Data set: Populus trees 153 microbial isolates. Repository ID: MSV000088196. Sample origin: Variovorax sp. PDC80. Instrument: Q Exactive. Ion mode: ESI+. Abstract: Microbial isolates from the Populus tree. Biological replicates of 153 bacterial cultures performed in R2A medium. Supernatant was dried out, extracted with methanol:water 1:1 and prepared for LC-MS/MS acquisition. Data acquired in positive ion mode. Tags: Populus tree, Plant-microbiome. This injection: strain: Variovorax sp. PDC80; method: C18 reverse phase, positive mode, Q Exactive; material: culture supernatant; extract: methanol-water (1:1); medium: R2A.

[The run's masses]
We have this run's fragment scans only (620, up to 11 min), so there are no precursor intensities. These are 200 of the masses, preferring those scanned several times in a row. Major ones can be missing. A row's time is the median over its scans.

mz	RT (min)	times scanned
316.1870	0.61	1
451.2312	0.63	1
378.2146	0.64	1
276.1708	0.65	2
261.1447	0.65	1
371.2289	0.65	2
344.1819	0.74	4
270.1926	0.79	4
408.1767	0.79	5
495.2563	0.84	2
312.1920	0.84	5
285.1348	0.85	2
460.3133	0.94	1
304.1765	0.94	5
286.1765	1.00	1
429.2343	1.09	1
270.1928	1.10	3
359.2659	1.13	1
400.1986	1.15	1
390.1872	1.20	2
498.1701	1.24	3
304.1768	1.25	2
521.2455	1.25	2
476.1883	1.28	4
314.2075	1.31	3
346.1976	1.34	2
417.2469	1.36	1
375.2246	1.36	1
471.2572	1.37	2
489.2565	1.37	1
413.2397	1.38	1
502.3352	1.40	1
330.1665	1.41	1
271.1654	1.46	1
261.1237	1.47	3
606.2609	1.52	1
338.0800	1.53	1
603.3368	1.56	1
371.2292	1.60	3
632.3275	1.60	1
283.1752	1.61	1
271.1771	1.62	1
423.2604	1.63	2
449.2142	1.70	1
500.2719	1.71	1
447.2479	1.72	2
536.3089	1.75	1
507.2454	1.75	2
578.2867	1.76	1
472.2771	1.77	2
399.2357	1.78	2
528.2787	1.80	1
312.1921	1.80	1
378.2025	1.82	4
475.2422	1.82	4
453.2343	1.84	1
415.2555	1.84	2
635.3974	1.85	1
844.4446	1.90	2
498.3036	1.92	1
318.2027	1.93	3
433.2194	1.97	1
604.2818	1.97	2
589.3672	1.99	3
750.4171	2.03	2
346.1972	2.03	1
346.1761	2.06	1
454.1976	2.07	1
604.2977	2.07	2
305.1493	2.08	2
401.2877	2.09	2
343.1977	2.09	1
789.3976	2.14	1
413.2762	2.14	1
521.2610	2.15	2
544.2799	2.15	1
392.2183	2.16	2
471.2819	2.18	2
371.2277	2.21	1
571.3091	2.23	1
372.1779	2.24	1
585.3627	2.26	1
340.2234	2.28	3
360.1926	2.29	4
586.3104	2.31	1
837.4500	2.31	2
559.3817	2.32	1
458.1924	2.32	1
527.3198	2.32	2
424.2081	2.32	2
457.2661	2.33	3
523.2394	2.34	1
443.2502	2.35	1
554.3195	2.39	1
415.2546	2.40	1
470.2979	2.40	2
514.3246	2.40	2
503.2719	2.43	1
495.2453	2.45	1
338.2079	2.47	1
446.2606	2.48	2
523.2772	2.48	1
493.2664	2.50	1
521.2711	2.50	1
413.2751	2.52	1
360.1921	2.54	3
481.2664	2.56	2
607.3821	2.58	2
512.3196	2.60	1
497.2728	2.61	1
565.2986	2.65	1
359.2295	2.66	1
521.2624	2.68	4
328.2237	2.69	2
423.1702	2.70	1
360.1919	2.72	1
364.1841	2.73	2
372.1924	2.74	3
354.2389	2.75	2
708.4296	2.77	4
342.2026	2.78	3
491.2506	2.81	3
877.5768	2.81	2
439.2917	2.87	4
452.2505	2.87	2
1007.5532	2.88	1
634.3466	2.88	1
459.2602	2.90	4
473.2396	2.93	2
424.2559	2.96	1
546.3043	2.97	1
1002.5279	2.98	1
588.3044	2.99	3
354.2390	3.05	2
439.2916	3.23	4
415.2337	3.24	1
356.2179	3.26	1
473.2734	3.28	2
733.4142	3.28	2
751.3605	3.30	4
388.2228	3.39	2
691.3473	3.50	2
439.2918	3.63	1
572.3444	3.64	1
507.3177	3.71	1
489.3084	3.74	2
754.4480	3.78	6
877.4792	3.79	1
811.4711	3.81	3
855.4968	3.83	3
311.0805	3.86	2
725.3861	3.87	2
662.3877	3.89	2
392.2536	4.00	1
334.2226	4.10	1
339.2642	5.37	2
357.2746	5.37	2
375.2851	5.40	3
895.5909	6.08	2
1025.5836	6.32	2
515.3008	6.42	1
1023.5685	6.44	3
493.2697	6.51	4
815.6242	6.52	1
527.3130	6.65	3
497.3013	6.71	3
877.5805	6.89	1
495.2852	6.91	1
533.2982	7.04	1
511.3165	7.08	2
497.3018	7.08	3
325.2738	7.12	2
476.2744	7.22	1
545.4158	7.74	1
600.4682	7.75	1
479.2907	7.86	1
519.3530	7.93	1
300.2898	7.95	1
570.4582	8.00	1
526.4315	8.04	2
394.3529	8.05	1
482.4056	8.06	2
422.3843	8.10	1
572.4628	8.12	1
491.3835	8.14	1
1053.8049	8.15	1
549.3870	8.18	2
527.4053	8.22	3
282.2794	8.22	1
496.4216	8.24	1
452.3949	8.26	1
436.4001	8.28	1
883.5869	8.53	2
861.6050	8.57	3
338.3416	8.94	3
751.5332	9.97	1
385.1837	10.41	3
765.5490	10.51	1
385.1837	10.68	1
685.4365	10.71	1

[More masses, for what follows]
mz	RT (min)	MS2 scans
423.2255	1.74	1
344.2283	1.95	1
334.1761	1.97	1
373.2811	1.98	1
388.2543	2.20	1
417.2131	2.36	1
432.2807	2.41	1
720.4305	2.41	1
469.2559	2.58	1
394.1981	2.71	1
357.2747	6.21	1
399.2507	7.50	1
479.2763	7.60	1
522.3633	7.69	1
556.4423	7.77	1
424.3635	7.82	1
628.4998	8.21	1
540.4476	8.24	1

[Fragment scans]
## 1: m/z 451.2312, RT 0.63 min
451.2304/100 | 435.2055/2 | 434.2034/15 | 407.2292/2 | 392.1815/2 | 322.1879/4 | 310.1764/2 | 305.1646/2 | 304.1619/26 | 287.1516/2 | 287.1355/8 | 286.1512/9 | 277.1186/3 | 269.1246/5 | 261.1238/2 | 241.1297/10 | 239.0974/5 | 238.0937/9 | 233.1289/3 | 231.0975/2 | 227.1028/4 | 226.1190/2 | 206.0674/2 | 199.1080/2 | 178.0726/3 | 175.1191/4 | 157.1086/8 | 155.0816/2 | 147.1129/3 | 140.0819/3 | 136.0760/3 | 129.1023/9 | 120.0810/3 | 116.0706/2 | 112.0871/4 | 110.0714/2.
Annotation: [M+H]+ of C20H30N6O6; a weak lead is Arg-Glu-Phe, NC(N)=NCCCC(N)C(=O)NC(CCC(=O)O)C(=O)NC(Cc1ccccc1)C(=O)O or something close to it. Confidence 0.52.
Annotated peaks: 451.2304 C20H31N6O6+ precursor | 434.2034 C20H28N5O6+ loss of NH3 | 392.1815 C19H26N3O6+ loss of CH5N3 | 322.1879 C15H24N5O3+ loss of C5H7NO3 | 310.1764 C15H24N3O4+ loss of C5H7N3O2 | 304.1619 C11H22N5O5+ loss of C9H9NO | 287.1355 C11H19N4O5+ loss of C9H12N2O | 286.1512 C11H20N5O4+ loss of C9H11NO2 | 277.1186 C14H17N2O4+ loss of C6H14N4O2 | 269.1246 C11H17N4O4+ loss of C9H14N2O2 | 261.1238 C14H17N2O3+ loss of C6H14N4O3 | 241.1297 C10H17N4O3+ | 238.0937 C9H12N5O3+ | 233.1289 C13H17N2O2+ | 231.0975 C9H15N2O5+ | 227.1028 C10H15N2O4+ | 226.1190 C10H16N3O3+ | 206.0674 C8H8N5O2+ | 199.1080 C9H15N2O3+ | 178.0726 C7H8N5O+ | 175.1191 C6H15N4O2+ | 157.1086 C6H13N4O+ | 155.0816 C7H11N2O2+ | 147.1129 C6H15N2O2+ | 140.0819 C6H10N3O+ | 136.0760 C8H10NO+ | 120.0810 C8H10N+ | 116.0706 C5H10NO2+ | 112.0871 C5H10N3+ | 110.0714 C5H8N3+
Structure candidates for C20H30N6O6 [M+H]+, most likely first: 0.22 Arg-Glu-Phe, NC(N)=NCCCC(N)C(=O)NC(CCC(=O)O)C(=O)NC(Cc1ccccc1)C(=O)O | 0.78 something else

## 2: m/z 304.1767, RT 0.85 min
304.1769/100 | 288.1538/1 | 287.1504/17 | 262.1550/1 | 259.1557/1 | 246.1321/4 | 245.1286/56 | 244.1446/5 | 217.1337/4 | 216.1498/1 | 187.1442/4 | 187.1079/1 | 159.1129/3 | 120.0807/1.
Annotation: [M+H]+ of C15H21N5O2; probably N=C(N)NCCCC1NC(=O)C(Cc2ccccc2)NC1=O or a near isomer. Confidence 0.73. Likely class: Carboxylic acids and derivatives.
Annotated peaks: 304.1769 C15H22N5O2+ precursor | 287.1504 C15H19N4O2+ loss of NH3 | 245.1286 C14H17N2O2+ loss of CH5N3 | 244.1446 C14H18N3O+ loss of CH4N2O | 217.1337 C13H17N2O+ loss of C2H5N3O | 187.1442 C9H19N2O2+ loss of C6H3N3 | 159.1129 C7H15N2O2+ loss of C8H7N3

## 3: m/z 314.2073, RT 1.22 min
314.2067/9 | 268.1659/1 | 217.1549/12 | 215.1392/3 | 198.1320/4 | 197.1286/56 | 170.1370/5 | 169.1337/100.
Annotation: [M+H]+ of C15H27N3O4; probably Pro-Val-Val, CC(C)C(NC(=O)C(NC(=O)C1CCCN1)C(C)C)C(=O)O or a near isomer. Confidence 0.79. Likely class: Polypeptides.
Annotated peaks: 314.2067 C15H28N3O4+ precursor | 217.1549 C10H21N2O3+ loss of C5H7NO | 197.1286 C10H17N2O2+ loss of C5H11NO2 | 169.1337 C9H17N2O+ loss of C6H11NO3

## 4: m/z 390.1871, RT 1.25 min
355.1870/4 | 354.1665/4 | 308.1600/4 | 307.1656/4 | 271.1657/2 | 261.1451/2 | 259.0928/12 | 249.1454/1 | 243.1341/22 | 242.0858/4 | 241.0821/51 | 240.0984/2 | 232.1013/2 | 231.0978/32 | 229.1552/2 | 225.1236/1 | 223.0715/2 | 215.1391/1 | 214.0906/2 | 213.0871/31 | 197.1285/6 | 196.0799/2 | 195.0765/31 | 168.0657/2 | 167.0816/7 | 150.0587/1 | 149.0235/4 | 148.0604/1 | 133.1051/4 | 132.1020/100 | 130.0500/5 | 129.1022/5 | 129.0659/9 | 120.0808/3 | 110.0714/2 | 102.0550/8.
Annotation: [M+H]+ of C16H27N3O8; a weak lead is Glu-Ile-Glu, CCC(C)C(NC(=O)C(N)CCC(=O)O)C(=O)NC(CCC(=O)O)C(=O)O or something close to it. Confidence 0.51.
Annotated peaks: 259.0928 C10H15N2O6+ loss of C6H13NO2 | 243.1341 C11H19N2O4+ loss of C5H9NO4 | 241.0821 C10H13N2O5+ loss of C6H15NO3 | 231.0978 C9H15N2O5+ loss of C7H13NO3 | 213.0871 C9H13N2O4+ loss of C7H15NO4 | 197.1285 C10H17N2O2+ loss of C6H11NO6 | 195.0765 C9H11N2O3+ loss of C7H17NO5 | 167.0816 C8H11N2O2+ | 132.1020 C6H14NO2+ | 130.0500 C5H8NO3+ | 129.0659 C5H9N2O2+ | 102.0550 C4H8NO2+

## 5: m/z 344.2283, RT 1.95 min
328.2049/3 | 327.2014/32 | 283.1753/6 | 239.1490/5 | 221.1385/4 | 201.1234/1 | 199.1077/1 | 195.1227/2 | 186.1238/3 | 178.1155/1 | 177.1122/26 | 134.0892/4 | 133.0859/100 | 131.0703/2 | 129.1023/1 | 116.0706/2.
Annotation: Likely heptaethylene glycol, OCCOCCOCCOCCOCCOCCOCCO (C14H30O8, [M+NH4]+). Confidence 0.80. Likely class: Organooxygen compounds.
Annotated peaks: 327.2014 C14H31O8+ loss of NH3 | 283.1753 C12H27O7+ loss of C2H7NO | 239.1490 C10H23O6+ loss of C4H11NO2 | 177.1122 C8H17O4+ | 133.0859 C6H13O3+
Structure candidates for C14H30O8 [M+NH4]+, most likely first: 0.80 heptaethylene glycol, OCCOCCOCCOCCOCCOCCOCCO | 0.20 something else

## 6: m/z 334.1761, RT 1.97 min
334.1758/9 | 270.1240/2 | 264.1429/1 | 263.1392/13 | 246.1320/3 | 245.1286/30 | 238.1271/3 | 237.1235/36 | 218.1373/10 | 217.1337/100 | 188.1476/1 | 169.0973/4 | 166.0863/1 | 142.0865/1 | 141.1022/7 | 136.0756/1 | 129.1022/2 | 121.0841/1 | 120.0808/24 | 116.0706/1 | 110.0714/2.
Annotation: [M+H]+ of C17H23N3O4; a weak lead is Pro-Phe-Ala, CC(NC(=O)C(Cc1ccccc1)NC(=O)C1CCCN1)C(=O)O or something close to it. Confidence 0.52. Likely class: Polypeptides.
Annotated peaks: 334.1758 C17H24N3O4+ precursor | 263.1392 C14H19N2O3+ loss of C3H5NO | 245.1286 C14H17N2O2+ loss of C3H7NO2 | 237.1235 C12H17N2O3+ loss of C5H7NO | 217.1337 C13H17N2O+ loss of C4H7NO3 | 169.0973 C8H13N2O2+ loss of C9H11NO2 | 141.1022 C7H13N2O+ loss of C10H11NO3 | 120.0808 C8H10N+
Structure candidates for C17H23N3O4 [M+H]+, most likely first: 0.38 Pro-Phe-Ala, CC(NC(=O)C(Cc1ccccc1)NC(=O)C1CCCN1)C(=O)O | 0.62 something else

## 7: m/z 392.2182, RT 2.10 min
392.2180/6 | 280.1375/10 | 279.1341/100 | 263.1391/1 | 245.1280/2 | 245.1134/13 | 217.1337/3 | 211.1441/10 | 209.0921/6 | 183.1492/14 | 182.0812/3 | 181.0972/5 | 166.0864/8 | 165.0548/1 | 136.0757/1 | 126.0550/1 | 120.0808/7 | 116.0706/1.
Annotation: [M+H]+ of C20H29N3O5; a weak lead is Ile-Pro-Tyr, CCC(C)C(N)C(=O)N1CCCC1C(=O)NC(Cc1ccc(O)cc1)C(=O)O or something close to it. Confidence 0.52. Likely class: Carboxylic acids and derivatives.
Annotated peaks: 392.2180 C20H30N3O5+ precursor | 279.1341 C14H19N2O4+ loss of C6H11NO | 245.1134 C10H17N2O5+ loss of C10H13N | 211.1441 C11H19N2O2+ loss of C9H11NO3 | 209.0921 C10H13N2O3+ loss of C10H17NO2 | 183.1492 C10H19N2O+ | 181.0972 C9H13N2O2+ | 166.0864 C9H12NO2+ | 120.0808 C8H10N+
Structure candidates for C20H29N3O5 [M+H]+, most likely first: 0.16 Ile-Pro-Tyr, CCC(C)C(N)C(=O)N1CCCC1C(=O)NC(Cc1ccc(O)cc1)C(=O)O | 0.11 Leu-Pro-Tyr, CC(C)CC(N)C(=O)N1CCCC1C(=O)NC(Cc1ccc(O)cc1)C(=O)O | 0.73 something else

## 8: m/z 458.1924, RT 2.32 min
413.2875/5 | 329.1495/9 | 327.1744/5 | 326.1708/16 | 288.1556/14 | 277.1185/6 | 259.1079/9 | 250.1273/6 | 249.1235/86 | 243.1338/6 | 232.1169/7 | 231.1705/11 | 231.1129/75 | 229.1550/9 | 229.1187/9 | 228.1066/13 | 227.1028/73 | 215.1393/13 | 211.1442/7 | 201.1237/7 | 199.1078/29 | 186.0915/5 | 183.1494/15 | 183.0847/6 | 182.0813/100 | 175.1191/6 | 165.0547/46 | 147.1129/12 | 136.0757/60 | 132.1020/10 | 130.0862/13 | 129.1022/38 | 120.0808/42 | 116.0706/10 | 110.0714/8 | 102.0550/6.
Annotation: [M+H]+ of C23H27N3O7; a weak lead is Glu-Phe-Tyr, NC(CCC(=O)O)C(=O)NC(Cc1ccccc1)C(=O)NC(Cc1ccc(O)cc1)C(=O)O or something close to it. Confidence 0.56. Likely class: Polypeptides.
Annotated peaks: 329.1495 C18H21N2O4+ loss of C5H7NO3 | 326.1708 C15H24N3O5+ loss of C8H4O2 | 288.1556 C12H22N3O5+ loss of C11H6O2 | 277.1185 C14H17N2O4+ loss of C9H11NO3 | 259.1079 C14H15N2O3+ loss of C9H13NO4 | 249.1235 C13H17N2O3+ | 243.1338 C11H19N2O4+ | 231.1129 C13H15N2O2+ | 229.1550 C11H21N2O3+ | 229.1187 C10H17N2O4+ | 227.1028 C10H15N2O4+ | 215.1393 C10H19N2O3+ | 211.1442 C11H19N2O2+ | 201.1237 C9H17N2O3+ | 199.1078 C9H15N2O3+ | 186.0915 C12H12NO+ | 183.1494 C10H19N2O+ | 182.0813 C9H12NO3+ | 165.0547 C9H9O3+ | 147.1129 C6H15N2O2+ | 136.0757 C8H10NO+ | 132.1020 C6H14NO2+ | 130.0862 C6H12NO2+ | 120.0808 C8H10N+ | 116.0706 C5H10NO2+ | 110.0714 C5H8N3+ | 102.0550 C4H8NO2+

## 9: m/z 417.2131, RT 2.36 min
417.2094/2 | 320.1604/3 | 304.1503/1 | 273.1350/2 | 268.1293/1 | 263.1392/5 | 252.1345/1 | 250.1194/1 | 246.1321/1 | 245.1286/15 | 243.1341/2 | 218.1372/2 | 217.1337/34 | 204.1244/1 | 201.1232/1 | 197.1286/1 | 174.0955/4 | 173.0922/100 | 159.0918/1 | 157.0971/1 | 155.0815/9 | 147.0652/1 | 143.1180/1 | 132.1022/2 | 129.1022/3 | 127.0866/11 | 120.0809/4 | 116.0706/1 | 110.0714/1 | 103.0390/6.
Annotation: [M+H]+ of C21H28N4O5; a weak lead is O=C(O)CNC(=O)C1CCCN1C(=O)C(Cc1ccccc1)NC(=O)C1CCCN1 or something close to it. Confidence 0.53.
Annotated peaks: 417.2094 C21H29N4O5+ precursor | 263.1392 C14H19N2O3+ loss of C7H10N2O2 | 245.1286 C14H17N2O2+ loss of C7H12N2O3 | 217.1337 C13H17N2O+ | 173.0922 C7H13N2O3+ | 155.0815 C7H11N2O2+ | 127.0866 C6H11N2O+ | 103.0390 C4H7O3+

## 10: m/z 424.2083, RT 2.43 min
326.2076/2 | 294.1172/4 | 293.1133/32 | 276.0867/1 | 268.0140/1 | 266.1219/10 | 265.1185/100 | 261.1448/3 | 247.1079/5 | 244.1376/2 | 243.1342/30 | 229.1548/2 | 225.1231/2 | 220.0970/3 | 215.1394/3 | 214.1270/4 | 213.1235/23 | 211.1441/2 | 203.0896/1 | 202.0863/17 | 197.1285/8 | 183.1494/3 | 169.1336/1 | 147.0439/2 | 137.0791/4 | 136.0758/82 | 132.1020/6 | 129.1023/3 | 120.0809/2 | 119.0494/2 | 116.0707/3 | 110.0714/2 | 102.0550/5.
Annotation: [M+H]+ of C20H29N3O7; a weak lead is Tyr-Leu-Glu, CC(C)CC(NC(=O)C(N)Cc1ccc(O)cc1)C(=O)NC(CCC(=O)O)C(=O)O or something close to it. Confidence 0.51.
Annotated peaks: 293.1133 C14H17N2O5+ loss of C6H13NO2 | 265.1185 C13H17N2O4+ loss of C7H13NO3 | 247.1079 C13H15N2O3+ loss of C7H15NO4 | 243.1342 C11H19N2O4+ loss of C9H11NO3 | 213.1235 C10H17N2O3+ | 202.0863 C12H12NO2+ | 197.1285 C10H17N2O2+ | 136.0758 C8H10NO+ | 132.1020 C6H14NO2+ | 102.0550 C4H8NO2+

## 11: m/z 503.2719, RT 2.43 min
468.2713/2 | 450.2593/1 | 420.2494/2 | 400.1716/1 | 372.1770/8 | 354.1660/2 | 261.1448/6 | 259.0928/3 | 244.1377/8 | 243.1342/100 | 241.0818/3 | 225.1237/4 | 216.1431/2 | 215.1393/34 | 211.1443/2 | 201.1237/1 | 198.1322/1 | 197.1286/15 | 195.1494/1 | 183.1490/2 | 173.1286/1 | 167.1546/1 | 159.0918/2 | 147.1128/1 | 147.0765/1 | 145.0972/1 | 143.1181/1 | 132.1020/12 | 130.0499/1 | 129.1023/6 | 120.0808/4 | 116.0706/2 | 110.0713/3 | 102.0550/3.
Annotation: [M+H]+ of C22H38N4O9; a weak lead is CC(C)CC(N)C(=O)NC(CCC(=O)O)C(=O)NC(CCC(=O)O)C(=O)NC(CC(C)C)C(=O)O or something close to it. Confidence 0.51. Likely class: Polypeptides.
Annotated peaks: 372.1770 C16H26N3O7+ loss of C6H13NO2 | 261.1448 C11H21N2O5+ | 243.1342 C11H19N2O4+ | 215.1393 C10H19N2O3+ | 197.1286 C10H17N2O2+ | 132.1020 C6H14NO2+
Structure candidates for C22H38N4O9 [M+H]+, most likely first: 0.16 CC(C)CC(N)C(=O)NC(CCC(=O)O)C(=O)NC(CCC(=O)O)C(=O)NC(CC(C)C)C(=O)O | 0.84 something else

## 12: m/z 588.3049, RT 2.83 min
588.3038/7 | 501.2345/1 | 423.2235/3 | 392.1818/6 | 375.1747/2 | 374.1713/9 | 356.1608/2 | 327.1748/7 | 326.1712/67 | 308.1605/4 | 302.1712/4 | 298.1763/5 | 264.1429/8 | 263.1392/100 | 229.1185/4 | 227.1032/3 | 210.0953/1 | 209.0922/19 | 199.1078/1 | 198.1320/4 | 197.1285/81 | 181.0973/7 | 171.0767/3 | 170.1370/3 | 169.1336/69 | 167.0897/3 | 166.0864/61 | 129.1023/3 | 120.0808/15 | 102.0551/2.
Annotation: [M+H]+ of C29H41N5O8; probably CC(C)C(NC(=O)C1CCCN1)C(=O)NC(CCC(=O)O)C(=O)N1CCCC1C(=O)NC(Cc1ccccc1)C(=O)O or a near isomer. Confidence 0.80. Likely class: Polypeptides.
Annotated peaks: 588.3038 C29H42N5O8+ precursor | 392.1818 C19H26N3O6+ loss of C10H16N2O2 | 374.1713 C19H24N3O5+ | 326.1712 C15H24N3O5+ | 308.1605 C15H22N3O4+ | 298.1763 C14H24N3O4+ | 263.1392 C14H19N2O3+ | 209.0922 C10H13N2O3+ | 197.1285 C10H17N2O2+ | 181.0973 C9H13N2O2+ | 169.1336 C9H17N2O+ | 166.0864 C9H12NO2+ | 120.0808 C8H10N+

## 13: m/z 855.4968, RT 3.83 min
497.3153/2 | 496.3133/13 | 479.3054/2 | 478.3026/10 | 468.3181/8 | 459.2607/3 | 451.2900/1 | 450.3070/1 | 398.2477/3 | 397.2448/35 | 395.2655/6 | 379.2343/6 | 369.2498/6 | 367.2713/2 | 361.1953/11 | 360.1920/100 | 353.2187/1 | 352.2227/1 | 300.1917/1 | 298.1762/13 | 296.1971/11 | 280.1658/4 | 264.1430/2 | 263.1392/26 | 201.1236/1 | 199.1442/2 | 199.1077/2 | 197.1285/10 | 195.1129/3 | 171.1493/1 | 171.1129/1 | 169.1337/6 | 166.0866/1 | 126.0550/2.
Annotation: [M+H]+ of C43H66N8O10; a weak lead is CC(C)C(NC(=O)C(NC(=O)C1CCCN1C(=O)C(N)C(C)O)C(C)C)C(=O)NC(C(=O)N1CCCC1C(=O)N1CCCC1C(=O)NC(Cc1ccccc1)C(=O)O)C(C)C or something close to it. Confidence 0.63. Likely class: Polypeptides.
Annotated peaks: 298.1762 C14H24N3O4+ | 296.1971 C15H26N3O3+ | 280.1658 C14H22N3O3+ | 263.1392 C14H19N2O3+ | 197.1285 C10H17N2O2+ | 169.1337 C9H17N2O+

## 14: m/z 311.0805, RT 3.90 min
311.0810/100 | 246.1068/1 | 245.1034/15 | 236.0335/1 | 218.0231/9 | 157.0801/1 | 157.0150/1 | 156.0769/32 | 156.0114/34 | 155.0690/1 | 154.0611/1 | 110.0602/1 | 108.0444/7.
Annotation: Sulfadimethoxine, C12H14N4O4S, [M+H]+, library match (level 2). SMILES COc1cc(NS(=O)(=O)c2ccc(N)cc2)nc(OC)n1. Belongs to Benzenoids / Benzene and substituted derivatives.
Annotated peaks: 311.0810 C12H15N4O4S+ precursor | 245.1034 C12H13N4O2+ loss of H2O2S | 218.0231 C6H8N3O4S+ loss of C6H7N | 156.0769 C6H10N3O2+ loss of C6H5NO2S | 156.0114 C6H6NO2S+ loss of C6H9N3O2 | 108.0444 C6H6NO+

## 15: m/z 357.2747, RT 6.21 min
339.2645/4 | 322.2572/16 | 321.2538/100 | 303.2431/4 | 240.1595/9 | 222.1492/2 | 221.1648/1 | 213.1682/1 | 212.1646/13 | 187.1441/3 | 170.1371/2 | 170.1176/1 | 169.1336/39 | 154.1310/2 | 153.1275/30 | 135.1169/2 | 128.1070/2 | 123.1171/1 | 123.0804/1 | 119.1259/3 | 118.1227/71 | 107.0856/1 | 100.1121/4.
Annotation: [M+H]+ of C19H36N2O4; best candidate, uncertain: CCCCCCCC=CC(=O)NC(CO)C(=O)NC(CO)CC(C)C. Confidence 0.63. Likely class: Carboxylic acids and derivatives.
Annotated peaks: 321.2538 C19H33N2O2+ loss of 2 H2O | 303.2431 C19H31N2O+ loss of 3 H2O | 240.1595 C13H22NO3+ loss of C6H15NO | 212.1646 C12H22NO2+ loss of C7H15NO2 | 169.1336 C9H17N2O+ loss of C10H20O3 | 153.1275 C10H17O+ | 118.1227 C6H16NO+
Structure candidates for C19H36N2O4 [M+H]+, most likely first: 0.63 CCCCCCCC=CC(=O)NC(CO)C(=O)NC(CO)CC(C)C | 0.37 something else

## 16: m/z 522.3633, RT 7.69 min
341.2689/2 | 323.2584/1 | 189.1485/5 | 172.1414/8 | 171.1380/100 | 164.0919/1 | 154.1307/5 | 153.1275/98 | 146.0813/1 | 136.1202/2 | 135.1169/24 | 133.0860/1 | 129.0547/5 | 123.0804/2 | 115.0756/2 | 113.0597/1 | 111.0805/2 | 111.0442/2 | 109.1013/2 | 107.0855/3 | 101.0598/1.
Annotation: [M+NH4]+ of C26H48O9; probably Rha-C10-C10, CCCCCCCC(CC(=O)O)OC(=O)CC(CCCCCCC)OC1OC(C)C(O)C(O)C1O or a near isomer. Confidence 0.74. Likely class: Fatty Acyls.
Annotated peaks: 189.1485 C10H21O3+ | 171.1380 C10H19O2+ | 153.1275 C10H17O+ | 135.1169 C10H15+ | 129.0547 C6H9O3+

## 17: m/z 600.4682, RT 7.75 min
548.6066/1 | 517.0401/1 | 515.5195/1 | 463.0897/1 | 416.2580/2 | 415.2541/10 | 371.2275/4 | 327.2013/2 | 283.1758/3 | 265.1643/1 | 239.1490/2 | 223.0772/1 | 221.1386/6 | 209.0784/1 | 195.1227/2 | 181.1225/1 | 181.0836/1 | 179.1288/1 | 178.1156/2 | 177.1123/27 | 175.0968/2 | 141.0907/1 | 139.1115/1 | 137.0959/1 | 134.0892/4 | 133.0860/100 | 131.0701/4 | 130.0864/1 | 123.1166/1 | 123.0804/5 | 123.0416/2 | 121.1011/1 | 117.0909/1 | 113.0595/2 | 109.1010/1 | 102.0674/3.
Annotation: [M+NH4]+ of C30H62O10; probably Polidocanol, CCCCCCCCCCCCOCCOCCOCCOCCOCCOCCOCCOCCOCCO or a near isomer. Confidence 0.76. Likely class: Organooxygen compounds.
Annotated peaks: 415.2541 C18H39O10+ loss of C12H27N | 221.1386 C10H21O5+ | 177.1123 C8H17O4+ | 133.0860 C6H13O3+ | 123.0804 C8H11O+

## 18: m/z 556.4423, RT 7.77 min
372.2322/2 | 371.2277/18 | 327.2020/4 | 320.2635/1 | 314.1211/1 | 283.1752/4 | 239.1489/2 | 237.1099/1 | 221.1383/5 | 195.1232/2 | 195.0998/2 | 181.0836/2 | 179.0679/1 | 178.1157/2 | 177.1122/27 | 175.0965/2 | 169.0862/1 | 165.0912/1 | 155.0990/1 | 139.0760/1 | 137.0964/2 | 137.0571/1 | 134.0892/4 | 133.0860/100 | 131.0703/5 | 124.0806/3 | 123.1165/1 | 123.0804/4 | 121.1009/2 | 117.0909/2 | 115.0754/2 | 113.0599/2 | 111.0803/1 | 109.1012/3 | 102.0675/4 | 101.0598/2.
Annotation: [M+NH4]+ of C28H58O9; a weak lead is Octaethylene glycol monododecyl ether, CCCCCCCCCCCCOCCOCCOCCOCCOCCOCCOCCOCCO or something close to it. Confidence 0.66. Likely class: Organooxygen compounds.
Annotated peaks: 371.2277 C16H35O9+ loss of C12H27N | 221.1383 C10H21O5+ | 177.1122 C8H17O4+ | 133.0860 C6H13O3+ | 131.0703 C6H11O3+ | 123.0804 C8H11O+

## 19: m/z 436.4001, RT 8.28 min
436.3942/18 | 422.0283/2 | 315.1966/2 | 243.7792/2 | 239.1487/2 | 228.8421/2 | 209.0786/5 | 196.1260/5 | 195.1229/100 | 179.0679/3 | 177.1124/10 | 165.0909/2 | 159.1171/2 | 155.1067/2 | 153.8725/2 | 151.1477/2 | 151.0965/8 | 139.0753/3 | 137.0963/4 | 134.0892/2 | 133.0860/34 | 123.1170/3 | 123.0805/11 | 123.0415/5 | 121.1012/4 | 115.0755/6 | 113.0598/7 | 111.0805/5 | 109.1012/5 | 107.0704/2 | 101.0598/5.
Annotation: [M+NH4]+ of C24H50O5; a weak lead is 2-[2-[2-(2-hexadecoxyethoxy)ethoxy]ethoxy]ethanol, CCCCCCCCCCCCCCCCOCCOCCOCCOCCO or something close to it. Confidence 0.68. Likely class: Organooxygen compounds.
Annotated peaks: 195.1229 C8H19O5+ | 151.0965 C6H15O4+ | 137.0963 C9H13O+ | 123.0805 C8H11O+ | 121.1012 C9H13+ | 115.0755 C6H11O2+ | 113.0598 C6H9O2+ | 111.0805 C7H11O+ | 109.1012 C8H13+ | 101.0598 C5H9O2+

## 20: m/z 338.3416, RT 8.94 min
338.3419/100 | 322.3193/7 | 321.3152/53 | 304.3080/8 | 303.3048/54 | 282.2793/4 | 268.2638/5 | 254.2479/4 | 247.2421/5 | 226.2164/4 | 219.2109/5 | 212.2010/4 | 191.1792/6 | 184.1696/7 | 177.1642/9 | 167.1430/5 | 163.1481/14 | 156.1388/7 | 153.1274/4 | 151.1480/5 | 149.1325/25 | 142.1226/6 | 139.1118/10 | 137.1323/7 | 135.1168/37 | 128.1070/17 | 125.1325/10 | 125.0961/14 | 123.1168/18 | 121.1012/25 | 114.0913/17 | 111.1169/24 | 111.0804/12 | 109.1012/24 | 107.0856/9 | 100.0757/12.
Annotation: FA 22:1 amide, C22H43NO, [M+H]+ (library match). Class: fatty acid amide.
Annotated peaks: 338.3419 C22H44NO+ precursor | 321.3152 C22H41O+ loss of NH3 | 303.3048 C22H39+ loss of H2O + NH3 | 282.2793 C18H36NO+ loss of C4H8 | 268.2638 C17H34NO+ loss of C5H10 | 254.2479 C16H32NO+ loss of C6H12 | 226.2164 C14H28NO+ loss of C8H16 | 212.2010 C13H26NO+ loss of C9H18 | 184.1696 C11H22NO+ loss of C11H22 | 177.1642 C13H21+ | 167.1430 C11H19O+ loss of C11H25N | 163.1481 C12H19+ | 156.1388 C9H18NO+ loss of C13H26 | 153.1274 C10H17O+ loss of C12H27N | 151.1480 C11H19+ loss of C11H25NO | 149.1325 C11H17+ | 142.1226 C8H16NO+ loss of C14H28 | 139.1118 C9H15O+ loss of C13H29N | 137.1323 C10H17+ | 135.1168 C10H15+ | 128.1070 C7H14NO+ | 125.1325 C9H17+ | 123.1168 C9H15+ | 121.1012 C9H13+ | 114.0913 C6H12NO+ | 111.1169 C8H15+ | 109.1012 C8H13+

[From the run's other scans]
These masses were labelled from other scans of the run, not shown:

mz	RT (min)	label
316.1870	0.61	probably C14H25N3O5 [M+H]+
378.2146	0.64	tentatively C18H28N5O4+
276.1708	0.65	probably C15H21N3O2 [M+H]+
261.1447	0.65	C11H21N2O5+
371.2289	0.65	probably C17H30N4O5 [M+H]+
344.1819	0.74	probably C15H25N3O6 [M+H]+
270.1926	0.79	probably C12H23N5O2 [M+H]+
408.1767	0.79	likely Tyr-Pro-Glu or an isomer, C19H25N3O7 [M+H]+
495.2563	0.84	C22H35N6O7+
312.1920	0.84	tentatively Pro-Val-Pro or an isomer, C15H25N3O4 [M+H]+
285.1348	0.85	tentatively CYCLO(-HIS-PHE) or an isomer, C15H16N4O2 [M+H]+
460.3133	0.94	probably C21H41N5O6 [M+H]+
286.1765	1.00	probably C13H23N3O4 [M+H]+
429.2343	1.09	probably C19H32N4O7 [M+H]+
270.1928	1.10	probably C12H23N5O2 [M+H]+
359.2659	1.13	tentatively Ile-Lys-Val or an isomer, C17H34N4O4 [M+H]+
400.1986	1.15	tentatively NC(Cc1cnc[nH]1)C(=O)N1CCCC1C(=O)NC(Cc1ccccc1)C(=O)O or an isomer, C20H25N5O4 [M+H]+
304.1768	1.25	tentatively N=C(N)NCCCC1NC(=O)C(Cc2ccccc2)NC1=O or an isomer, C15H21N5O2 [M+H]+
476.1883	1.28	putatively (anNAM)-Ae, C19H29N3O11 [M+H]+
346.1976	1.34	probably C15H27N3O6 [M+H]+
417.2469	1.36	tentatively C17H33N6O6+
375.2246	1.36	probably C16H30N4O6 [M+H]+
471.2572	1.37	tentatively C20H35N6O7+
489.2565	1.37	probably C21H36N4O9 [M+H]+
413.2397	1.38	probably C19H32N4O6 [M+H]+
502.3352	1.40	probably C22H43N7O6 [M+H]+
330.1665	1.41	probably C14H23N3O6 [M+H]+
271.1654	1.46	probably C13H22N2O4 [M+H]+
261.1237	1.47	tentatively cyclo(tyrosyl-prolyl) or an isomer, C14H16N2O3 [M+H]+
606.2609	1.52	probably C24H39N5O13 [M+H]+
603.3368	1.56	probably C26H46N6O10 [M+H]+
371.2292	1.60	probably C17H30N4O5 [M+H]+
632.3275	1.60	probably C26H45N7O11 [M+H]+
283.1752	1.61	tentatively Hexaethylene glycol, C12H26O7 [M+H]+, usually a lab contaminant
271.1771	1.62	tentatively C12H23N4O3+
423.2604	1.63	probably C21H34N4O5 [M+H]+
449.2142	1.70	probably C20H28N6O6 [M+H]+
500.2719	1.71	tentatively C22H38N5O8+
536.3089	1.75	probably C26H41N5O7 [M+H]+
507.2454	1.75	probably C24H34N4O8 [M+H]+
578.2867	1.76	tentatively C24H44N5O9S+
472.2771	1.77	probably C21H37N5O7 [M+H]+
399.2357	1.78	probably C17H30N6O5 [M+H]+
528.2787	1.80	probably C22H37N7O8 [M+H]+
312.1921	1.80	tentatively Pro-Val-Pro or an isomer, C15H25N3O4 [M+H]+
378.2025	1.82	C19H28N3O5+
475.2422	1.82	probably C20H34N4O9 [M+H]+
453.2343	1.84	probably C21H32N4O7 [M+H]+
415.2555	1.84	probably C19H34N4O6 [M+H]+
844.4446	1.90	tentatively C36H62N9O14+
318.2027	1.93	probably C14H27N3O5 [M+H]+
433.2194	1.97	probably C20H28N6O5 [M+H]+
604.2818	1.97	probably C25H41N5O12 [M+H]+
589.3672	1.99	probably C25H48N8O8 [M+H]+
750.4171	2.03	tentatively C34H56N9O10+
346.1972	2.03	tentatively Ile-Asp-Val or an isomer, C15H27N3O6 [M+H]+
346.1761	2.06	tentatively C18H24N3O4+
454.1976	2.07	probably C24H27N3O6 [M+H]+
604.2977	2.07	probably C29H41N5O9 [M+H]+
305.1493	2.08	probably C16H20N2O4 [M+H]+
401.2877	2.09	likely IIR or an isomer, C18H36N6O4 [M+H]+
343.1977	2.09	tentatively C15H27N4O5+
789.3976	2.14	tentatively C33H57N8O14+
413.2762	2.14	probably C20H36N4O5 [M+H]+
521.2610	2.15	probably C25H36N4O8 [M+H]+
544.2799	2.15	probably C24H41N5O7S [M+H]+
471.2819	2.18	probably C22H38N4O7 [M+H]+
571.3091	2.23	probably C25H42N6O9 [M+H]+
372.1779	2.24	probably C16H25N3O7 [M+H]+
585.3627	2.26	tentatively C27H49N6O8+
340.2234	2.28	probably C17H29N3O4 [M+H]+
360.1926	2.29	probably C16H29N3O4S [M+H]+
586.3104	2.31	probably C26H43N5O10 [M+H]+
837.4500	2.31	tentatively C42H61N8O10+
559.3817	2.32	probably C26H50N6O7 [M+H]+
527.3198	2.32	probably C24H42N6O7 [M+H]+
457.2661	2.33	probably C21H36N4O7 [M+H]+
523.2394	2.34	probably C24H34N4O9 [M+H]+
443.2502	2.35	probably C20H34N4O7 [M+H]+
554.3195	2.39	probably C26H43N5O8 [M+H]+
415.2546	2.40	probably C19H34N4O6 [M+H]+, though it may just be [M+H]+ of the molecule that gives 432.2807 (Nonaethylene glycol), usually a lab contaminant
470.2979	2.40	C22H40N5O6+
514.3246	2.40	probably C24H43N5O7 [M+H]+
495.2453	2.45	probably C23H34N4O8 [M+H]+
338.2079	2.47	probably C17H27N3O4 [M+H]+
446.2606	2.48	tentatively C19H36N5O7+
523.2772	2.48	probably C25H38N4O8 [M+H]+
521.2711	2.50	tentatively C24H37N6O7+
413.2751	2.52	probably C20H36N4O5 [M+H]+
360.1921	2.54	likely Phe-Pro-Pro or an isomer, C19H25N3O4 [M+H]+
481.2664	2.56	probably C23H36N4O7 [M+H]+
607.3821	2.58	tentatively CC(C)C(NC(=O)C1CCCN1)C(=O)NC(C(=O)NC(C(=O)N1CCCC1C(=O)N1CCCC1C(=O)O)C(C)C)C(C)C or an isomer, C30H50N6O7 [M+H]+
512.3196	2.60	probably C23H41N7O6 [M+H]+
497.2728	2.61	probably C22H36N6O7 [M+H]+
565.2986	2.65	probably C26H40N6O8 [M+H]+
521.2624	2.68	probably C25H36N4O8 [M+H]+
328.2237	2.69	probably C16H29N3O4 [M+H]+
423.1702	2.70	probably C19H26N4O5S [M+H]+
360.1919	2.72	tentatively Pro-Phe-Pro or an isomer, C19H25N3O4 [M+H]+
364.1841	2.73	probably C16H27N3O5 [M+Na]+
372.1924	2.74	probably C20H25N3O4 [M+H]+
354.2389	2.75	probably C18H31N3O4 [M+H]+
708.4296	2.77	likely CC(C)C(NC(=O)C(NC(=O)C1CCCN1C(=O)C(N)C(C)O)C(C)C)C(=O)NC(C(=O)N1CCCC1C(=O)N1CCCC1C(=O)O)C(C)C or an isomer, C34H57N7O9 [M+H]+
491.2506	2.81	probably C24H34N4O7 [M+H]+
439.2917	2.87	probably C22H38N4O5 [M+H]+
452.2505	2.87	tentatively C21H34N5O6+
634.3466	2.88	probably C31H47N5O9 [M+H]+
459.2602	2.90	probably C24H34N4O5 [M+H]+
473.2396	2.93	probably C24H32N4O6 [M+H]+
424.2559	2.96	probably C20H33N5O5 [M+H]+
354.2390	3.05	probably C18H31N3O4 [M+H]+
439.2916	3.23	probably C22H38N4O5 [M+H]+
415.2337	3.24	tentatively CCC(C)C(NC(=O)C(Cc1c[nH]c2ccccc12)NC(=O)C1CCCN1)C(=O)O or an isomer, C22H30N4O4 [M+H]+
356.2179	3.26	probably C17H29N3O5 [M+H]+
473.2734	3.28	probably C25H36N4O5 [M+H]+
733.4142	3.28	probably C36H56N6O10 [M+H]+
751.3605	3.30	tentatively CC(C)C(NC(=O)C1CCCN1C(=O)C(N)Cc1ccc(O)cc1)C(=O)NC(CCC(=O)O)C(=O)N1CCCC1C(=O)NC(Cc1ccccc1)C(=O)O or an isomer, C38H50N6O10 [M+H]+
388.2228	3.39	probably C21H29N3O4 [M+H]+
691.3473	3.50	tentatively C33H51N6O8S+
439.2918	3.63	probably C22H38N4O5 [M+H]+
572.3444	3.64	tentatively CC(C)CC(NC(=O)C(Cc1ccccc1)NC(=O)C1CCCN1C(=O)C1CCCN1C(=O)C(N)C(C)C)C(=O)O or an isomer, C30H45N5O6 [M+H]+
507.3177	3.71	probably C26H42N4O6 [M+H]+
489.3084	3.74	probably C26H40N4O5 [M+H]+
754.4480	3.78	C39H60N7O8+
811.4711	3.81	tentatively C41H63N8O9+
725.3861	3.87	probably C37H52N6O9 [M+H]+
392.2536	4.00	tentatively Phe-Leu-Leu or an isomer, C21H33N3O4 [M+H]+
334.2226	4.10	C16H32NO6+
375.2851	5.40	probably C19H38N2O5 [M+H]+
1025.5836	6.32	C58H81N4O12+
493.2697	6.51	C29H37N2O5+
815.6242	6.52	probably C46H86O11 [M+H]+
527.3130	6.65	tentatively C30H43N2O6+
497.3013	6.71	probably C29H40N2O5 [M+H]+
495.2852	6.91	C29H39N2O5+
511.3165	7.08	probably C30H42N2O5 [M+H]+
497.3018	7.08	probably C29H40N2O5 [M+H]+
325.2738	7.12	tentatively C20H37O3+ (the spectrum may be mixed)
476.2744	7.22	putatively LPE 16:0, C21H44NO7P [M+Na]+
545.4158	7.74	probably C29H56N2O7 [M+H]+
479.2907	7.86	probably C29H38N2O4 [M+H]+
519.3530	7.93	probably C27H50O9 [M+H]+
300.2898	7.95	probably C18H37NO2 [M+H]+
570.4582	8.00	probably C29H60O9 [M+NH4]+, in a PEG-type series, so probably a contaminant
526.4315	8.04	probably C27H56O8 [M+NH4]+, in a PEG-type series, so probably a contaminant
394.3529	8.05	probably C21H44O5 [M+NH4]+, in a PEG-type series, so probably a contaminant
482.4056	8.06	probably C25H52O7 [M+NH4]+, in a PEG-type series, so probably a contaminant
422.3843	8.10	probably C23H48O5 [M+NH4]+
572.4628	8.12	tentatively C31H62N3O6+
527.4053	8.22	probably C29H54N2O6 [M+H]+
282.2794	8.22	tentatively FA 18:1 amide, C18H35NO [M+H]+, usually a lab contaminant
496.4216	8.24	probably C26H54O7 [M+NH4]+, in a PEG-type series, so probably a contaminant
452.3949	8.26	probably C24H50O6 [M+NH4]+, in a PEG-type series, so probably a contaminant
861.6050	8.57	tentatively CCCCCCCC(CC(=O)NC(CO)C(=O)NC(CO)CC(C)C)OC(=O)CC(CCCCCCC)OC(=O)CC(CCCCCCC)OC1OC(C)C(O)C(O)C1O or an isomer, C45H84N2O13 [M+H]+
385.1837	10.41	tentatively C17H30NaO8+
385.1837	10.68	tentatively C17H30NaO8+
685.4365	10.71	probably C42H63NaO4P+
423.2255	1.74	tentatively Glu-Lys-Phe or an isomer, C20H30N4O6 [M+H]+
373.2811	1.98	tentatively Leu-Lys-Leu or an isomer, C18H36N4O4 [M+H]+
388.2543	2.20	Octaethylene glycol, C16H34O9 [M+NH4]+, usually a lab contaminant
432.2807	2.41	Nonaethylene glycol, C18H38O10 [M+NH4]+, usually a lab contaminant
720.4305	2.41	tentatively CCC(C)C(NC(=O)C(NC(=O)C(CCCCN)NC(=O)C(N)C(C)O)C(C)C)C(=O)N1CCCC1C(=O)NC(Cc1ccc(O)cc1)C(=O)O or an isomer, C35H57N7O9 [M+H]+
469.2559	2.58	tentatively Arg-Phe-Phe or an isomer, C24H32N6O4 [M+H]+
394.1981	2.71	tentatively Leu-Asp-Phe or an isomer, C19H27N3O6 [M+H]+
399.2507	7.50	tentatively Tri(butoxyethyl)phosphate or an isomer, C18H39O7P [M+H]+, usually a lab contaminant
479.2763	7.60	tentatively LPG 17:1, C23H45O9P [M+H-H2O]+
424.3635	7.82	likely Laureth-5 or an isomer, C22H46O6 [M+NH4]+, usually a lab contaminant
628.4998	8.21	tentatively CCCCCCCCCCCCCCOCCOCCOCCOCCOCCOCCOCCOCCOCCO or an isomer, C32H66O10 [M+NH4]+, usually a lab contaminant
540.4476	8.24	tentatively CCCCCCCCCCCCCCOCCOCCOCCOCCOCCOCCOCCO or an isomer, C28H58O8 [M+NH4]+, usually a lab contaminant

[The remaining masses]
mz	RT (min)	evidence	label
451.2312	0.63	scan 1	tentatively Arg-Glu-Phe or an isomer, C20H30N6O6 [M+H]+
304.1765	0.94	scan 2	likely N=C(N)NCCCC1NC(=O)C(Cc2ccccc2)NC1=O or an isomer, C15H21N5O2 [M+H]+
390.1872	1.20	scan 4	tentatively Glu-Ile-Glu or an isomer, C16H27N3O8 [M+H]+
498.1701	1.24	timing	probably [M+Na]+ of the molecule that gives 476.1883 (putatively (anNAM)-Ae)
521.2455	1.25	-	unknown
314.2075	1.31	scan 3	likely Pro-Val-Val or an isomer, C15H27N3O4 [M+H]+
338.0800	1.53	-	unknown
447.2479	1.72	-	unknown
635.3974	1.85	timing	probably [2M+H]+ of the molecule that gives 318.2027 (C14H27N3O5)
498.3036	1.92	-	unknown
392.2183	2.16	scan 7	tentatively Ile-Pro-Tyr or an isomer, C20H29N3O5 [M+H]+
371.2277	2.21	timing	probably [M+H]+ of the molecule that gives 388.2543 (Octaethylene glycol), usually a lab contaminant
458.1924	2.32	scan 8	tentatively Glu-Phe-Tyr or an isomer, C23H27N3O7 [M+H]+
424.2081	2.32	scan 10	tentatively Tyr-Leu-Glu or an isomer, C20H29N3O7 [M+H]+
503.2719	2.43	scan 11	tentatively CC(C)CC(N)C(=O)NC(CCC(=O)O)C(=O)NC(CCC(=O)O)C(=O)NC(CC(C)C)C(=O)O or an isomer, C22H38N4O9 [M+H]+
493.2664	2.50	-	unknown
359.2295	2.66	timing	probably [M+NH4]+ of the molecule that gives 364.1841 (C16H27N3O5)
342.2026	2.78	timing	probably [M+H]+ of the molecule that gives 364.1841 (C16H27N3O5)
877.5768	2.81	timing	probably [2M+H]+ of the molecule that gives 439.2917 (C22H38N4O5)
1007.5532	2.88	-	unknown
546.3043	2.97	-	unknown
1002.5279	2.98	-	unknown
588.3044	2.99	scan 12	likely CC(C)C(NC(=O)C1CCCN1)C(=O)NC(CCC(=O)O)C(=O)N1CCCC1C(=O)NC(Cc1ccccc1)C(=O)O or an isomer, C29H41N5O8 [M+H]+
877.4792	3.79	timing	probably [M+Na]+ of the molecule that gives 855.4968 (C43H66N8O10)
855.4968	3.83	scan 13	tentatively CC(C)C(NC(=O)C(NC(=O)C1CCCN1C(=O)C(N)C(C)O)C(C)C)C(=O)NC(C(=O)N1CCCC1C(=O)N1CCCC1C(=O)NC(Cc1ccccc1)C(=O)O)C(C)C or an isomer, C43H66N8O10 [M+H]+
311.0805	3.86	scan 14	putatively Sulfadimethoxine, C12H14N4O4S [M+H]+, often an added standard
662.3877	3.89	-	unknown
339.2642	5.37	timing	probably [M+H-2H2O]+ of the molecule that gives 375.2851 (C19H38N2O5)
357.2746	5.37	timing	probably [M+H-H2O]+ of the molecule that gives 375.2851 (C19H38N2O5)
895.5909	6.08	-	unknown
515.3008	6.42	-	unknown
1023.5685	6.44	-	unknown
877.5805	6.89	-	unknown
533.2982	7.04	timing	probably [M+Na]+ of the molecule that gives 511.3165 (C30H42N2O5)
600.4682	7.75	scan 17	likely Polidocanol or an isomer, C30H62O10 [M+NH4]+, usually a lab contaminant
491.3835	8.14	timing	probably [M+H-2H2O]+ of the molecule that gives 527.4053 (C29H54N2O6)
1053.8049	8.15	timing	probably [2M+H]+ of the molecule that gives 527.4053 (C29H54N2O6)
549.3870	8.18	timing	probably [M+Na]+ of the molecule that gives 527.4053 (C29H54N2O6)
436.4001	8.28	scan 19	tentatively 2-[2-[2-(2-hexadecoxyethoxy)ethoxy]ethoxy]ethanol or an isomer, C24H50O5 [M+NH4]+, usually a lab contaminant
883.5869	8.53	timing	probably [M+Na]+ of the molecule that gives 861.6050 (C45H84N2O13)
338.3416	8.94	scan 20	putatively FA 22:1 amide, C22H43NO [M+H]+, usually a lab contaminant
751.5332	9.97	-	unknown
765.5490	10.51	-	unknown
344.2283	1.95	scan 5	likely heptaethylene glycol, C14H30O8 [M+NH4]+, usually a lab contaminant
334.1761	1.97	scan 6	tentatively Pro-Phe-Ala or an isomer, C17H23N3O4 [M+H]+
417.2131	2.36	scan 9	tentatively O=C(O)CNC(=O)C1CCCN1C(=O)C(Cc1ccccc1)NC(=O)C1CCCN1 or an isomer, C21H28N4O5 [M+H]+
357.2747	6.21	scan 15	tentatively CCCCCCCC=CC(=O)NC(CO)C(=O)NC(CO)CC(C)C, C19H36N2O4 [M+H]+
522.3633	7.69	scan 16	likely Rha-C10-C10 or an isomer, C26H48O9 [M+NH4]+
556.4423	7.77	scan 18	tentatively Octaethylene glycol monododecyl ether or an isomer, C28H58O9 [M+NH4]+, usually a lab contaminant

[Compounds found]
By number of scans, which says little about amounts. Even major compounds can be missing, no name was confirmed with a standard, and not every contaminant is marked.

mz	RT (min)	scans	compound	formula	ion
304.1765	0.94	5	likely N=C(N)NCCCC1NC(=O)C(Cc2ccccc2)NC1=O or an isomer	C15H21N5O2	[M+H]+
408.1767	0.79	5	likely Tyr-Pro-Glu or an isomer	C19H25N3O7	[M+H]+
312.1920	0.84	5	tentatively Pro-Val-Pro or an isomer	C15H25N3O4	[M+H]+
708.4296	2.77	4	likely CC(C)C(NC(=O)C(NC(=O)C1CCCN1C(=O)C(N)C(C)O)C(C)C)C(=O)NC(C(=O)N1CCCC1C(=O)N1CCCC1C(=O)O)C(C)C or an isomer	C34H57N7O9	[M+H]+
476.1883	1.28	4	putatively (anNAM)-Ae	C19H29N3O11	[M+H]+
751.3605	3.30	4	tentatively CC(C)C(NC(=O)C1CCCN1C(=O)C(N)Cc1ccc(O)cc1)C(=O)NC(CCC(=O)O)C(=O)N1CCCC1C(=O)NC(Cc1ccccc1)C(=O)O or an isomer	C38H50N6O10	[M+H]+
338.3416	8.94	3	putatively FA 22:1 amide, usually a lab contaminant	C22H43NO	[M+H]+
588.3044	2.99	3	likely CC(C)C(NC(=O)C1CCCN1)C(=O)NC(CCC(=O)O)C(=O)N1CCCC1C(=O)NC(Cc1ccccc1)C(=O)O or an isomer	C29H41N5O8	[M+H]+
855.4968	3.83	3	tentatively CC(C)C(NC(=O)C(NC(=O)C1CCCN1C(=O)C(N)C(C)O)C(C)C)C(=O)NC(C(=O)N1CCCC1C(=O)N1CCCC1C(=O)NC(Cc1ccccc1)C(=O)O)C(C)C or an isomer	C43H66N8O10	[M+H]+
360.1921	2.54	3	likely Phe-Pro-Pro or an isomer	C19H25N3O4	[M+H]+
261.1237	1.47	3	tentatively cyclo(tyrosyl-prolyl) or an isomer	C14H16N2O3	[M+H]+
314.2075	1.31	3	likely Pro-Val-Val or an isomer	C15H27N3O4	[M+H]+
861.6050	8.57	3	tentatively CCCCCCCC(CC(=O)NC(CO)C(=O)NC(CO)CC(C)C)OC(=O)CC(CCCCCCC)OC(=O)CC(CCCCCCC)OC1OC(C)C(O)C(O)C1O or an isomer	C45H84N2O13	[M+H]+
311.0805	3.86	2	putatively Sulfadimethoxine, often an added standard	C12H14N4O4S	[M+H]+
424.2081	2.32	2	tentatively Tyr-Leu-Glu or an isomer	C20H29N3O7	[M+H]+
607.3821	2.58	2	tentatively CC(C)C(NC(=O)C1CCCN1)C(=O)NC(C(=O)NC(C(=O)N1CCCC1C(=O)N1CCCC1C(=O)O)C(C)C)C(C)C or an isomer	C30H50N6O7	[M+H]+
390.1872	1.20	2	tentatively Glu-Ile-Glu or an isomer	C16H27N3O8	[M+H]+
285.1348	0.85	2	tentatively CYCLO(-HIS-PHE) or an isomer	C15H16N4O2	[M+H]+
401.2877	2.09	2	likely IIR or an isomer	C18H36N6O4	[M+H]+
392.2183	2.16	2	tentatively Ile-Pro-Tyr or an isomer	C20H29N3O5	[M+H]+
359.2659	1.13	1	tentatively Ile-Lys-Val or an isomer	C17H34N4O4	[M+H]+
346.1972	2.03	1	tentatively Ile-Asp-Val or an isomer	C15H27N3O6	[M+H]+
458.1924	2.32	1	tentatively Glu-Phe-Tyr or an isomer	C23H27N3O7	[M+H]+
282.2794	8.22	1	tentatively FA 18:1 amide, usually a lab contaminant	C18H35NO	[M+H]+
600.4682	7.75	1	likely Polidocanol or an isomer, usually a lab contaminant	C30H62O10	[M+NH4]+
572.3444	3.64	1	tentatively CC(C)CC(NC(=O)C(Cc1ccccc1)NC(=O)C1CCCN1C(=O)C1CCCN1C(=O)C(N)C(C)C)C(=O)O or an isomer	C30H45N5O6	[M+H]+
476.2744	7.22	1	putatively LPE 16:0	C21H44NO7P	[M+Na]+
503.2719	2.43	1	tentatively CC(C)CC(N)C(=O)NC(CCC(=O)O)C(=O)NC(CCC(=O)O)C(=O)NC(CC(C)C)C(=O)O or an isomer	C22H38N4O9	[M+H]+
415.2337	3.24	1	tentatively CCC(C)C(NC(=O)C(Cc1c[nH]c2ccccc12)NC(=O)C1CCCN1)C(=O)O or an isomer	C22H30N4O4	[M+H]+
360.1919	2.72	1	tentatively Pro-Phe-Pro or an isomer	C19H25N3O4	[M+H]+
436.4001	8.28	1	tentatively 2-[2-[2-(2-hexadecoxyethoxy)ethoxy]ethoxy]ethanol or an isomer, usually a lab contaminant	C24H50O5	[M+NH4]+
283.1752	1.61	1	tentatively Hexaethylene glycol, usually a lab contaminant	C12H26O7	[M+H]+
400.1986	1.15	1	tentatively NC(Cc1cnc[nH]1)C(=O)N1CCCC1C(=O)NC(Cc1ccccc1)C(=O)O or an isomer	C20H25N5O4	[M+H]+
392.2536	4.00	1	tentatively Phe-Leu-Leu or an isomer	C21H33N3O4	[M+H]+
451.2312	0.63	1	tentatively Arg-Glu-Phe or an isomer	C20H30N6O6	[M+H]+
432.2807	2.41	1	Nonaethylene glycol, usually a lab contaminant	C18H38O10	[M+NH4]+
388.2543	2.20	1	Octaethylene glycol, usually a lab contaminant	C16H34O9	[M+NH4]+
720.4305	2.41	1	tentatively CCC(C)C(NC(=O)C(NC(=O)C(CCCCN)NC(=O)C(N)C(C)O)C(C)C)C(=O)N1CCCC1C(=O)NC(Cc1ccc(O)cc1)C(=O)O or an isomer	C35H57N7O9	[M+H]+
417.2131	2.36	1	tentatively O=C(O)CNC(=O)C1CCCN1C(=O)C(Cc1ccccc1)NC(=O)C1CCCN1 or an isomer	C21H28N4O5	[M+H]+
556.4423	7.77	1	tentatively Octaethylene glycol monododecyl ether or an isomer, usually a lab contaminant	C28H58O9	[M+NH4]+
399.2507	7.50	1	tentatively Tri(butoxyethyl)phosphate or an isomer, usually a lab contaminant	C18H39O7P	[M+H]+
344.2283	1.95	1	likely heptaethylene glycol, usually a lab contaminant	C14H30O8	[M+NH4]+
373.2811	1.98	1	tentatively Leu-Lys-Leu or an isomer	C18H36N4O4	[M+H]+
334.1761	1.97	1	tentatively Pro-Phe-Ala or an isomer	C17H23N3O4	[M+H]+
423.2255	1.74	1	tentatively Glu-Lys-Phe or an isomer	C20H30N4O6	[M+H]+
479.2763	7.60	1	tentatively LPG 17:1	C23H45O9P	[M+H-H2O]+
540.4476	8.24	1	tentatively CCCCCCCCCCCCCCOCCOCCOCCOCCOCCOCCOCCO or an isomer, usually a lab contaminant	C28H58O8	[M+NH4]+
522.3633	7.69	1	likely Rha-C10-C10 or an isomer	C26H48O9	[M+NH4]+
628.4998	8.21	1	tentatively CCCCCCCCCCCCCCOCCOCCOCCOCCOCCOCCOCCOCCOCCO or an isomer, usually a lab contaminant	C32H66O10	[M+NH4]+
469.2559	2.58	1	tentatively Arg-Phe-Phe or an isomer	C24H32N6O4	[M+H]+
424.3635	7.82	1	likely Laureth-5 or an isomer, usually a lab contaminant	C22H46O6	[M+NH4]+
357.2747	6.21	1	tentatively CCCCCCCC=CC(=O)NC(CO)C(=O)NC(CO)CC(C)C	C19H36N2O4	[M+H]+
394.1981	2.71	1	tentatively Leu-Asp-Phe or an isomer	C19H27N3O6	[M+H]+